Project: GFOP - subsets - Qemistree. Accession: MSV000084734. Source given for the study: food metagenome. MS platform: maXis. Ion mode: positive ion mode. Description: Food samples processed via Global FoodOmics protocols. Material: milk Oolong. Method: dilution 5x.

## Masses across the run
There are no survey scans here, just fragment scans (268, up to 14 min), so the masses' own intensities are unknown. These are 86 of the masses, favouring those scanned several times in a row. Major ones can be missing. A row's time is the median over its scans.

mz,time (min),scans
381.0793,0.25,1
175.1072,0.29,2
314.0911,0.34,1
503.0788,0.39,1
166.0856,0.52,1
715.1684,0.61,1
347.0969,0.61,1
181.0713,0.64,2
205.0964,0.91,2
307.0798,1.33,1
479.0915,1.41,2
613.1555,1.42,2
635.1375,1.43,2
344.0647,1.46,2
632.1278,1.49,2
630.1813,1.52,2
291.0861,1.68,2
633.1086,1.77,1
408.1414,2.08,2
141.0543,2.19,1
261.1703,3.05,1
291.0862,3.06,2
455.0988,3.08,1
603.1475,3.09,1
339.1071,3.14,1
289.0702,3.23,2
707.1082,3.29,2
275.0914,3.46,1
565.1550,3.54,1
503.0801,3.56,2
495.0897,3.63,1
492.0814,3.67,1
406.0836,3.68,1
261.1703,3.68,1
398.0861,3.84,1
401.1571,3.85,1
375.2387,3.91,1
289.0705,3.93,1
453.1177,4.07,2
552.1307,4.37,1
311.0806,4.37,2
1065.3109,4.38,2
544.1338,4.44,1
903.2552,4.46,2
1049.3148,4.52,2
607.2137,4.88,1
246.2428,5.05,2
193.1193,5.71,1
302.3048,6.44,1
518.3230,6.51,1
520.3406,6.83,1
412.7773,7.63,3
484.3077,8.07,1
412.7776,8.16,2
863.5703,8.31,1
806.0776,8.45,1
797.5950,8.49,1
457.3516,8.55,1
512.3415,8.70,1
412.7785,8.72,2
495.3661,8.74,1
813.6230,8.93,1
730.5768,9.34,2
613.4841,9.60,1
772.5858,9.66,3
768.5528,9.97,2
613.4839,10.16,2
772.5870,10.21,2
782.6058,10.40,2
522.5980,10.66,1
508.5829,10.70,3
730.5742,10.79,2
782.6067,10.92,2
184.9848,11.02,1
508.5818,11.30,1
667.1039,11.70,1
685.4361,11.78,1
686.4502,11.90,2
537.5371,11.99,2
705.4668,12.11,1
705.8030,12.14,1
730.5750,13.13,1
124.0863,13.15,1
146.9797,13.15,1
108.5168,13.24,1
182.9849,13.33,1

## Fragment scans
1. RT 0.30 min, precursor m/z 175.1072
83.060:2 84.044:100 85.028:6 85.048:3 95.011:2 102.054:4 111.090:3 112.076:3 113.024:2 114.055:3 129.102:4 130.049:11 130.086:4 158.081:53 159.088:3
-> Level 2: Theanine | C7H14N2O3 | [M+H]+ | CCN=C(O)CCC(N)C(=O)O The isomer N-Alpha-Acetyl-Ornithine (CC(=O)NC(CCCN)C(=O)O) fits about as well. Class: Carboxylic acids and derivatives.
Assigned peaks:
- 84.044 C4H6NO+ (loss of C3H9NO2)
- 85.028 C4H5O2+ (loss of C3H10N2O)
- 102.054 C4H8NO2+ (loss of C3H7NO)
- 111.090 C6H11N2+ (loss of CH2O2 + H2O)
- 112.076 C6H10NO+ (loss of CH5NO2)
- 129.102 C6H13N2O+ (loss of CH2O2)
- 130.049 C5H8NO3+ (loss of C2H7N)
- 130.086 C6H12NO2+ (loss of CH3NO)
- 158.081 C7H12NO3+ (loss of NH3)

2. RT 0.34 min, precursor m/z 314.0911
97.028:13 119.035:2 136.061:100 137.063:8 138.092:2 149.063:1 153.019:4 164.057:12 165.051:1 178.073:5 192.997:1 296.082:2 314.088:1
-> [M+H]+ of 5'-Deoxy-5'-(methylsulfinyl)adenosine (C11H15N5O4S); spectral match. CS(=O)CC1OC(n2cnc3c(N)ncnc32)C(O)C1O. Belongs to Nucleosides, nucleotides, and analogues / 5'-deoxyribonucleosides.
Assigned peaks:
- 97.028 C5H5O2+
- 119.035 C5H3N4+
- 164.057 C6H6N5O+
- 314.088 precursor

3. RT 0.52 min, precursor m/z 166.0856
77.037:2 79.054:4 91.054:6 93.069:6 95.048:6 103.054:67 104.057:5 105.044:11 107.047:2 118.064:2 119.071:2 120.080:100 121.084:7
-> [M+H]+ of Phenylalanine (C9H11NO2); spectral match. NC(Cc1ccccc1)C(=O)O Isomers are not excluded. Compound class: Carboxylic acids and derivatives.
Assigned peaks:
- 79.054 C6H7+ (piece *c1ccccc1)
- 91.054 C7H7+ benzyl/tropylium
- 93.069 C7H9+ (piece *Cc1ccccc1)
- 95.048 C6H7O+ (loss of C3H5NO)
- 103.054 C8H7+ (loss of CH5NO2)
- 118.064 C8H8N+ (loss of CH4O2)
- 120.080 C8H10N+ phenylalanine immonium

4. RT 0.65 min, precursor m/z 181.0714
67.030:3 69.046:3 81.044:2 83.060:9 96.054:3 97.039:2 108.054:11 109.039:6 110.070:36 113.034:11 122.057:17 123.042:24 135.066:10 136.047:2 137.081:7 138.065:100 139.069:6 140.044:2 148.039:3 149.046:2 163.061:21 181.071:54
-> Neutral formula C7H8N4O2 ([M+H]+); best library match Theobromine, SMILES c1(=O)[nH]c(=O)n(C)c2ncn(C)c12.
Assigned peaks:
- 67.030 C3H3N2+
- 69.046 C3H5N2+
- 83.060 C4H7N2+ (loss of C3H2N2O2)
- 108.054 C5H6N3+ (loss of C2H3NO2)
- 109.039 C5H5N2O+ (loss of C2H4N2O)
- 110.070 C5H8N3+ (loss of C2HNO2)
- 113.034 C4H5N2O2+ (loss of C3H4N2)
- 135.066 C6H7N4+ (loss of CH2O2)
- 137.081 C6H9N4+ (loss of CO2)
- 138.065 C6H8N3O+ (loss of HNCO)
- 163.061 C7H7N4O+ (loss of H2O)
- 181.071 precursor

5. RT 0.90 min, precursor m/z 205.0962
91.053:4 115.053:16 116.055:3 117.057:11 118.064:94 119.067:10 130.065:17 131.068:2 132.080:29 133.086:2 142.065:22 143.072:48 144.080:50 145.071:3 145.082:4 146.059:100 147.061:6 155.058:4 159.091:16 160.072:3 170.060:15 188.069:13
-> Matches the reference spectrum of Tryptophan. Formula C11H12N2O2, ion [M+H]+, structure NC(Cc1c[nH]c2ccccc12)C(=O)O. Compound class: Indoles and derivatives.
Assigned peaks:
- 91.053 C7H7+
- 115.053 C9H7+ (loss of C2H6N2O2)
- 118.064 C8H8N+ (piece *c1c[nH]c2ccccc12)
- 130.065 C9H8N+ indolylmethyl (quinolinium)
- 132.080 C9H10N+ (piece *Cc1c[nH]c2ccccc12)
- 142.065 C10H8N+ (loss of CH5NO2)
- 144.080 C10H10N+ (loss of CH3NO2)
- 146.059 C9H8NO+ (loss of C2H5NO)
- 159.091 C10H11N2+ tryptophan immonium
- 170.060 C11H8NO+ (loss of H2O + NH3)
- 188.069 C11H10NO2+ (loss of NH3)

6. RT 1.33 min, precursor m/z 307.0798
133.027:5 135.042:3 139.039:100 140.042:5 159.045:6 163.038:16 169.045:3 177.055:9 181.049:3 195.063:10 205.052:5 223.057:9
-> [M+H]+ of Epigallocatechin (C15H14O7); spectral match. OC1Cc2c(O)cc(O)cc2OC1c1cc(O)c(O)c(O)c1. Class: Flavonoids.
Assigned peaks:
- 133.027 C8H5O2+
- 139.039 C7H7O3+
- 159.045 C10H7O2+
- 163.038 C9H7O3+
- 177.055 C10H9O3+
- 181.049 C9H9O4+ (piece *C1Oc2cc(O)cc(O)c2CC1O)
- 195.063 C10H11O4+
- 223.057 C11H11O5+ (loss of C4H4O2)

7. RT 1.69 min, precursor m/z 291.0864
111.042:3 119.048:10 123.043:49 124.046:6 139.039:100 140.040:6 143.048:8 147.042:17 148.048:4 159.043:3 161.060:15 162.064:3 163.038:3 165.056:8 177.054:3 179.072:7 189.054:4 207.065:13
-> Putatively epicatechin (C15H14O6, [M+H]+): Oc1cc(O)c2c(c1)OC(c1ccc(O)c(O)c1)C(O)C2 Could also be 3`,4,4`,5,7-Pentahydroxyflavan (Oc1cc(O)c2c(c1)OC(c1ccc(O)c(O)c1)CC2O).
Assigned peaks:
- 111.042 C6H7O2+
- 119.048 C8H7O+
- 123.043 C7H7O2+
- 139.039 C7H7O3+
- 143.048 C10H7O+
- 147.042 C9H7O2+
- 159.043 C10H7O2+
- 161.060 C10H9O2+
- 163.038 C9H7O3+
- 177.054 C10H9O3+
- 189.054 C11H9O3+
- 207.065 C11H11O4+ (loss of C4H4O2)

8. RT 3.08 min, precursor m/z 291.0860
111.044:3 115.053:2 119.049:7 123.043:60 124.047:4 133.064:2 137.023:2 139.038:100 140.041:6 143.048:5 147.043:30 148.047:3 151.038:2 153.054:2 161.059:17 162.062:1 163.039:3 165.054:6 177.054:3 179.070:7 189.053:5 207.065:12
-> C15H14O6, seen as [M+H]+. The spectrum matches epicatechin, Oc1cc(O)c2c(c1)OC(c1ccc(O)c(O)c1)C(O)C2 (MSI level 2). Ambiguous: 3`,4,4`,5,7-Pentahydroxyflavan (Oc1cc(O)c2c(c1)OC(c1ccc(O)c(O)c1)CC2O) fits too.
Assigned peaks:
- 111.044 C6H7O2+
- 115.053 C9H7+
- 119.049 C8H7O+
- 123.043 C7H7O2+
- 133.064 C9H9O+
- 137.023 C7H5O3+
- 139.038 C7H7O3+
- 143.048 C10H7O+
- 147.043 C9H7O2+
- 151.038 C8H7O3+
- 153.054 C8H9O3+
- 161.059 C10H9O2+
- 163.039 C9H7O3+
- 165.054 C9H9O3+
- 177.054 C10H9O3+
- 179.070 C10H11O3+
- 189.053 C11H9O3+
- 207.065 C11H11O4+ (loss of C4H4O2)

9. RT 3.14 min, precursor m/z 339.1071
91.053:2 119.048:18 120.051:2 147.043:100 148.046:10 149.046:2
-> Neutral formula C16H18O8 ([M+H]+); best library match 1,3,4-trihydroxy-5-[(E)-3-(4-hydroxyphenyl)prop-2-enoyl]oxycyclohexane-1-carboxylic acid, SMILES O=C(C=Cc1ccc(O)cc1)OC1CC(O)(C(=O)O)CC(O)C1O. Could also be 4-P-Coumaroylquinic acid (O=C(C=Cc1ccc(O)cc1)OC1C(O)CC(O)(C(=O)O)CC1O).
Assigned peaks:
- 91.053 C7H7+
- 119.048 C8H7O+
- 147.043 C9H7O2+

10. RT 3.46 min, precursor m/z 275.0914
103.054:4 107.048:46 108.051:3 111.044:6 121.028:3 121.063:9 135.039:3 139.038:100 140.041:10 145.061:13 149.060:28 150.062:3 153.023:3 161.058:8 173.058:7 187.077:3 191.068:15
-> C15H14O5, seen as [M+H]+. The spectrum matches Afzelechin, Oc1ccc(C2Oc3cc(O)cc(O)c3CC2O)cc1 (MSI level 2).
Assigned peaks:
- 103.054 C8H7+
- 107.048 C7H7O+ hydroxybenzyl
- 111.044 C6H7O2+
- 121.063 C8H9O+
- 139.038 C7H7O3+
- 149.060 C9H9O2+
- 161.058 C10H9O2+
- 173.058 C11H9O2+
- 191.068 C11H11O3+ (loss of C4H4O2)

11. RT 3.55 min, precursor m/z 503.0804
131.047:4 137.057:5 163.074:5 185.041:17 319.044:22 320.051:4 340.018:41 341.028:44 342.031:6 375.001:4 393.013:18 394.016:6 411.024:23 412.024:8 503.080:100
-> Likely Myricetin-3-O-galactoside, O=c1c(OC2OC(CO)C(O)C(O)C2O)c(-c2cc(O)c(O)c(O)c2)oc2cc(O)cc(O)c12 or a close isomer (C21H20O13, [M+Na]+).
Assigned peaks:
- 137.057 C6H10NaO2+
- 163.074 C10H11O2+
- 185.041 C6H10NaO5+
- 503.080 precursor

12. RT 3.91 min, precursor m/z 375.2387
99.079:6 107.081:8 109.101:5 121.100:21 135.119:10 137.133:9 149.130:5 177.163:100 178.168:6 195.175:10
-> Tentatively Tsangane L 3-glucoside, CC1=C(CCC(C)O)C(C)(C)CC(OC2OC(CO)C(O)C(O)C2O)C1 or a related isomer (C19H34O7, [M+H]+).
Assigned peaks:
- 99.079 C6H11O+
- 109.101 C8H13+
- 121.100 C9H13+
- 137.133 C10H17+
- 177.163 C13H21+
- 195.175 C13H23O+
Candidates for C19H34O7 [M+H]+, with the chance of each:
- Tsangane L 3-glucoside, CC1=C(CCC(C)O)C(C)(C)CC(OC2OC(CO)C(O)C(O)C2O)C1: 0.34
- CC1=C(CCC(C)OC2OC(CO)C(O)C(O)C2O)C(C)(C)CC(O)C1: 0.12
- not listed: 0.54

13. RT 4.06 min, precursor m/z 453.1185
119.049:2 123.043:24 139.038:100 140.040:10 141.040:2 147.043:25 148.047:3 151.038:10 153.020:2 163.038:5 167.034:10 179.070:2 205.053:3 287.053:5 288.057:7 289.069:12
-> Tentatively Epigallocatechin 3-O-p-coumarate, O=C(C=Cc1ccc(O)cc1)OC1Cc2c(O)cc(O)cc2OC1c1cc(O)c(O)c(O)c1 or a related isomer (C24H20O9, [M+H]+).
Assigned peaks:
- 123.043 C7H7O2+
- 139.038 C7H7O3+
- 147.043 C9H7O2+
- 151.038 C8H7O3+
- 163.038 C9H7O3+
- 167.034 C8H7O4+
- 287.053 C15H11O6+
- 289.069 C15H13O6+
Candidates for C24H20O9 [M+H]+, with the chance of each:
- Epigallocatechin 3-O-p-coumarate, O=C(C=Cc1ccc(O)cc1)OC1Cc2c(O)cc(O)cc2OC1c1cc(O)c(O)c(O)c1: 0.38
- not listed: 0.62

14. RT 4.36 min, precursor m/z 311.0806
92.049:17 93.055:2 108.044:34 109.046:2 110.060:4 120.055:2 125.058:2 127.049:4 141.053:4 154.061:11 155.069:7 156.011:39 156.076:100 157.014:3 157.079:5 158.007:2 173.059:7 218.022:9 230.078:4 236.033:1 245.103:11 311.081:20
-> [M+H]+ of C12H14N4O4S, probably Sulfadimethoxine, COc1cc(NS(=O)(=O)c2ccc(N)cc2)nc(OC)n1. Class: Benzene and substituted derivatives.
Assigned peaks:
- 92.049 C6H6N+ (piece *c1ccc(N)cc1)
- 108.044 C6H6NO+
- 154.061 C6H8N3O2+ (piece *Nc1cc(OC)nc(OC)n1)
- 155.069 C8H11O3+
- 156.011 C6H6NO2S+ (piece *S(=O)(=O)c1ccc(N)cc1)
- 156.076 C6H10N3O2+ (piece *Nc1cc(OC)nc(OC)n1)
- 218.022 C6H8N3O4S+ (piece *S(=O)(=O)Nc1cc(OC)nc(OC)n1)
- 245.103 C12H13N4O2+ (loss of H2O2S)
- 311.081 precursor
Candidates for C12H14N4O4S [M+H]+, with the chance of each:
- Sulfadimethoxine, COc1cc(NS(=O)(=O)c2ccc(N)cc2)nc(OC)n1: 0.79
- sulphamoprine, COc1cc(OC)nc(NS(=O)(=O)c2ccc(N)cc2)n1: 0.09
- Sulfadoxine, COc1ncnc(NS(=O)(=O)c2ccc(N)cc2)c1OC: 0.05
- not listed: 0.07

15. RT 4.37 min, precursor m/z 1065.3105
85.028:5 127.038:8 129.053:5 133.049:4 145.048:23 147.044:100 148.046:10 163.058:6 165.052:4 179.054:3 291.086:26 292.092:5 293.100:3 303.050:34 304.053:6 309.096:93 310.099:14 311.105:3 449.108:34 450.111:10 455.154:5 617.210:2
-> Tentatively CC1OC(Oc2cc(O)c3c(=O)c(OC4OC(COC5OC(C)C(OC(=O)C=Cc6ccc(O)cc6)C(OC6OC(CO)C(O)C(O)C6O)C5O)C(O)C(O)C4O)c(-c4ccc(O)c(O)c4)oc3c2)C(O)C(O)C1O or a related isomer (C48H56O27, [M+H]+). Class: Flavonoids.
Assigned peaks:
- 85.028 C4H5O2+
- 127.038 C6H7O3+
- 129.053 C6H9O3+
- 145.048 C6H9O4+
- 147.044 C9H7O2+
- 163.058 C6H11O5+
- 291.086 C15H15O6+
- 303.050 C15H11O7+
- 309.096 C15H17O7+
- 449.108 C21H21O11+
- 455.154 C21H27O11+

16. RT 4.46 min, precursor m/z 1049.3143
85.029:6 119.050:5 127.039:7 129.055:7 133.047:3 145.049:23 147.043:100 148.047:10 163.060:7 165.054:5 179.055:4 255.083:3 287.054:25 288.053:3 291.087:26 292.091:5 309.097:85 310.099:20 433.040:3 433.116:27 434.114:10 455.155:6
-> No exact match. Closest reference: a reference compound, CC1OC(OC2C(Oc3c(-c4ccc(O)cc4)oc4cc(OC5OC(CO)C(O)C(OC6OC(CO)C(O)C(O)C6O)C5OC(=O)C=Cc5ccc(O)cc5)cc(O)c4c3=O)OC(CO)C(O)C2O)C(O)C(O)C1O ([M+H]+ 1065.3082), shifted by -15.9949 (-O). (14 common, 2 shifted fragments) Formula C48H56O26, [M+H]+. Probably one oxygen fewer (a deoxy form); the site is not known. The scaffold is a hypothesis.
Assigned peaks:
- 85.029 C4H5O2+
- 119.050 C8H7O+
- 127.039 C6H7O3+
- 129.055 C6H9O3+
- 145.049 C6H9O4+
- 147.043 C9H7O2+
- 165.054 C9H9O3+
- 287.054 C15H11O6+
- 291.087 C15H15O6+
- 309.097 C15H17O7+
- 433.116 C14H25O15+

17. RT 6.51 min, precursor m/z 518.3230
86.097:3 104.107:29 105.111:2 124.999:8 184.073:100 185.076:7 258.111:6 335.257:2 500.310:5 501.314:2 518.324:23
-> LPC 18:3, C26H48NO7P, [M+H]+; lysophosphatidylcholine by its class-specific fragments.
Assigned peaks:
- 104.107 C5H14NO+
- 124.999 C2H6O4P+
- 184.073 C5H15NO4P+
- 500.310 C26H47NO6P+ (loss of H2O)
- 518.324 precursor

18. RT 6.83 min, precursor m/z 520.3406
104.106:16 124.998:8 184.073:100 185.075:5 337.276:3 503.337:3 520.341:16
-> lysophosphatidylcholine; LPC 18:2; C26H50NO7P; [M+H]+.
Assigned peaks:
- 104.106 C5H14NO+
- 124.998 C2H6O4P+
- 184.073 C5H15NO4P+
- 520.341 precursor

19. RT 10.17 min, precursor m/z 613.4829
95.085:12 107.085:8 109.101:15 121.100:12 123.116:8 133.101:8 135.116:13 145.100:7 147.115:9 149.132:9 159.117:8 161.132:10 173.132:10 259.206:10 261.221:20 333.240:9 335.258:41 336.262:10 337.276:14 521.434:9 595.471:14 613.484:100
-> Ion C39H65O5+, likely [M+H]+ of C39H64O5; structure open. Class: Glycerolipids.
Assigned peaks:
- 95.085 C7H11+
- 107.085 C8H11+
- 109.101 C8H13+
- 121.100 C9H13+
- 123.116 C9H15+
- 133.101 C10H13+
- 135.116 C10H15+
- 145.100 C11H13+
- 147.115 C11H15+
- 149.132 C11H17+
- 159.117 C12H15+
- 161.132 C12H17+
- 173.132 C13H17+
- 259.206 C18H27O+
- 261.221 C18H29O+
- 333.240 C21H33O3+
- 335.258 C21H35O3+
- 521.434 C36H57O2+ (loss of C3H8O3)
- 595.471 C39H63O4+ (loss of H2O)
- 613.484 precursor

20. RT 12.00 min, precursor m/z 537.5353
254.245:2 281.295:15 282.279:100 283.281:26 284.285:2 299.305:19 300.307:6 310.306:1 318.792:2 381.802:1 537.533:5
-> Tentatively N-[2-(hexadecanoylamino)ethyl]hexadecanamide, CCCCCCCCCCCCCCCC(=O)NCCNC(=O)CCCCCCCCCCCCCCC or a related isomer (C34H68N2O2, [M+H]+). Class: Fatty Acyls.
Assigned peaks:
- 281.295 C18H37N2+
- 282.279 C18H36NO+
- 299.305 C18H39N2O+
- 537.533 precursor

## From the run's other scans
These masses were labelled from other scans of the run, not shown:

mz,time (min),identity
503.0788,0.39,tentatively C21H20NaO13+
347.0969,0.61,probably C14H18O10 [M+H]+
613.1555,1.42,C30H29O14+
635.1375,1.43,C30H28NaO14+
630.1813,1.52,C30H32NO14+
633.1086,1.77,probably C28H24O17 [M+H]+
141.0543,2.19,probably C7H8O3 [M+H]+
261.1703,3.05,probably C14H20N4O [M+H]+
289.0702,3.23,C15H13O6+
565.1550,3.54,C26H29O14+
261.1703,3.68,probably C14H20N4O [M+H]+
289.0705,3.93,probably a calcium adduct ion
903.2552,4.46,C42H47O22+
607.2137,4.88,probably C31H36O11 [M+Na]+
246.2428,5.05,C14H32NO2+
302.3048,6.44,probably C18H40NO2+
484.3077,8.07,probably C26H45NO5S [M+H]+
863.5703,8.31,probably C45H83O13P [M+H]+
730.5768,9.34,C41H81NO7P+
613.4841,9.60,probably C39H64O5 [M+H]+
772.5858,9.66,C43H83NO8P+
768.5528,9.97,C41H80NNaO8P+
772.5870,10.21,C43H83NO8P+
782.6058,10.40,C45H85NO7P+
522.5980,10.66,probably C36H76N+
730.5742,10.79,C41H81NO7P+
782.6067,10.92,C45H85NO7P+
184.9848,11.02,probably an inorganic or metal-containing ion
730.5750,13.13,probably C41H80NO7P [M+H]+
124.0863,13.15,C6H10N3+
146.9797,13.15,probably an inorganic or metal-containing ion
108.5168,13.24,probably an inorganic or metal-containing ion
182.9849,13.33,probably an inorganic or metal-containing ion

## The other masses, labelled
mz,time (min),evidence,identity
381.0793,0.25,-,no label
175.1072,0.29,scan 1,"putatively Theanine or an isomer, C7H14N2O3 [M+H]+"
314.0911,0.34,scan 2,"putatively 5'-Deoxy-5'-(methylsulfinyl)adenosine, C11H15N5O4S [M+H]+"
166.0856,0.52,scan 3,"putatively Phenylalanine, C9H11NO2 [M+H]+"
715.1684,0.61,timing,probably [2M+Na]+ of the molecule that gives 347.0969 (C14H18O10)
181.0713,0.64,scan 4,"putatively Theobromine, C7H8N4O2 [M+H]+"
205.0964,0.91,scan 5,"putatively Tryptophan, C11H12N2O2 [M+H]+"
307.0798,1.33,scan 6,"putatively Epigallocatechin, C15H14O7 [M+H]+"
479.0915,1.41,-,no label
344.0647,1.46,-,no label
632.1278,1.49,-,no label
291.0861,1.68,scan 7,"putatively epicatechin or an isomer, C15H14O6 [M+H]+"
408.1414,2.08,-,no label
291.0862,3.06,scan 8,"putatively epicatechin or an isomer, C15H14O6 [M+H]+"
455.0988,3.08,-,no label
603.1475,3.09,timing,probably [2M+Na]+ of the molecule that gives 291.0862 (putatively epicatechin or an isomer)
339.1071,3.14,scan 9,"putatively 1,3,4-trihydroxy-5-[(E)-3-(4-hydroxyphenyl)prop-2-enoyl]oxycyclohexane-1-carboxylic acid or an isomer, C16H18O8 [M+H]+"
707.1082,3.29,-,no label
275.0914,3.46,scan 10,"putatively Afzelechin, C15H14O5 [M+H]+"
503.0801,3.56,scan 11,"likely Myricetin-3-O-galactoside or an isomer, C21H20O13 [M+Na]+"
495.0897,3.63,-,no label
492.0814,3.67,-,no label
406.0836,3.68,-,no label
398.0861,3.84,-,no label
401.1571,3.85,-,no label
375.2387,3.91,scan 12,"tentatively Tsangane L 3-glucoside or an isomer, C19H34O7 [M+H]+"
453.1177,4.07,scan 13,"tentatively Epigallocatechin 3-O-p-coumarate or an isomer, C24H20O9 [M+H]+"
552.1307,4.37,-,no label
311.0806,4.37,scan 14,"likely Sulfadimethoxine, C12H14N4O4S [M+H]+, often an added standard"
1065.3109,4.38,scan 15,"tentatively CC1OC(Oc2cc(O)c3c(=O)c(OC4OC(COC5OC(C)C(OC(=O)C=Cc6ccc(O)cc6)C(OC6OC(CO)C(O)C(O)C6O)C5O)C(O)C(O)C4O)c(-c4ccc(O)c(O)c4)oc3c2)C(O)C(O)C1O or an isomer, C48H56O27 [M+H]+"
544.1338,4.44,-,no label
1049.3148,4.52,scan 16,probably C48H56O26 [M+H]+
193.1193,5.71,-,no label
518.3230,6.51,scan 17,"LPC 18:3, C26H48NO7P [M+H]+"
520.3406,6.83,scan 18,"LPC 18:2, C26H50NO7P [M+H]+"
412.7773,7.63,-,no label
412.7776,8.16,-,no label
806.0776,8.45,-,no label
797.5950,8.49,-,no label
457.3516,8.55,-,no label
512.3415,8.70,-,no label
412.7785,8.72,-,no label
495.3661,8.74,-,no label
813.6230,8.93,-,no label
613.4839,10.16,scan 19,probably C39H64O5 [M+H]+
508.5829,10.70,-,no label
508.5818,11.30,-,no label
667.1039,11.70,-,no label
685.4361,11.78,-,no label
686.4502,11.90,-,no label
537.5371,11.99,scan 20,"tentatively N-[2-(hexadecanoylamino)ethyl]hexadecanamide or an isomer, C34H68N2O2 [M+H]+, usually a lab contaminant"
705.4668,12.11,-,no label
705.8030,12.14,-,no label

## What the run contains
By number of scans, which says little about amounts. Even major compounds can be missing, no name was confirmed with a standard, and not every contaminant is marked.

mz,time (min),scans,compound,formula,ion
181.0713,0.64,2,putatively Theobromine,C7H8N4O2,[M+H]+
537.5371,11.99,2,"tentatively N-[2-(hexadecanoylamino)ethyl]hexadecanamide or an isomer, usually a lab contaminant",C34H68N2O2,[M+H]+
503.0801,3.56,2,likely Myricetin-3-O-galactoside or an isomer,C21H20O13,[M+Na]+
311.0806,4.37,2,"likely Sulfadimethoxine, often an added standard",C12H14N4O4S,[M+H]+
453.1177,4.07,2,tentatively Epigallocatechin 3-O-p-coumarate or an isomer,C24H20O9,[M+H]+
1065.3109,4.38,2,tentatively CC1OC(Oc2cc(O)c3c(=O)c(OC4OC(COC5OC(C)C(OC(=O)C=Cc6ccc(O)cc6)C(OC6OC(CO)C(O)C(O)C6O)C5O)C(O)C(O)C4O)c(-c4ccc(O)c(O)c4)oc3c2)C(O)C(O)C1O or an isomer,C48H56O27,[M+H]+
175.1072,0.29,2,putatively Theanine or an isomer,C7H14N2O3,[M+H]+
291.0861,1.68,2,putatively epicatechin or an isomer,C15H14O6,[M+H]+
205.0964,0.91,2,putatively Tryptophan,C11H12N2O2,[M+H]+
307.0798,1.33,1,putatively Epigallocatechin,C15H14O7,[M+H]+
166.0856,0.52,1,putatively Phenylalanine,C9H11NO2,[M+H]+
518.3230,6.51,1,LPC 18:3,C26H48NO7P,[M+H]+
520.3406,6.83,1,LPC 18:2,C26H50NO7P,[M+H]+
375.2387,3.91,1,tentatively Tsangane L 3-glucoside or an isomer,C19H34O7,[M+H]+
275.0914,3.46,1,putatively Afzelechin,C15H14O5,[M+H]+
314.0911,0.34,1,putatively 5'-Deoxy-5'-(methylsulfinyl)adenosine,C11H15N5O4S,[M+H]+
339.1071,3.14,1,"putatively 1,3,4-trihydroxy-5-[(E)-3-(4-hydroxyphenyl)prop-2-enoyl]oxycyclohexane-1-carboxylic acid or an isomer",C16H18O8,[M+H]+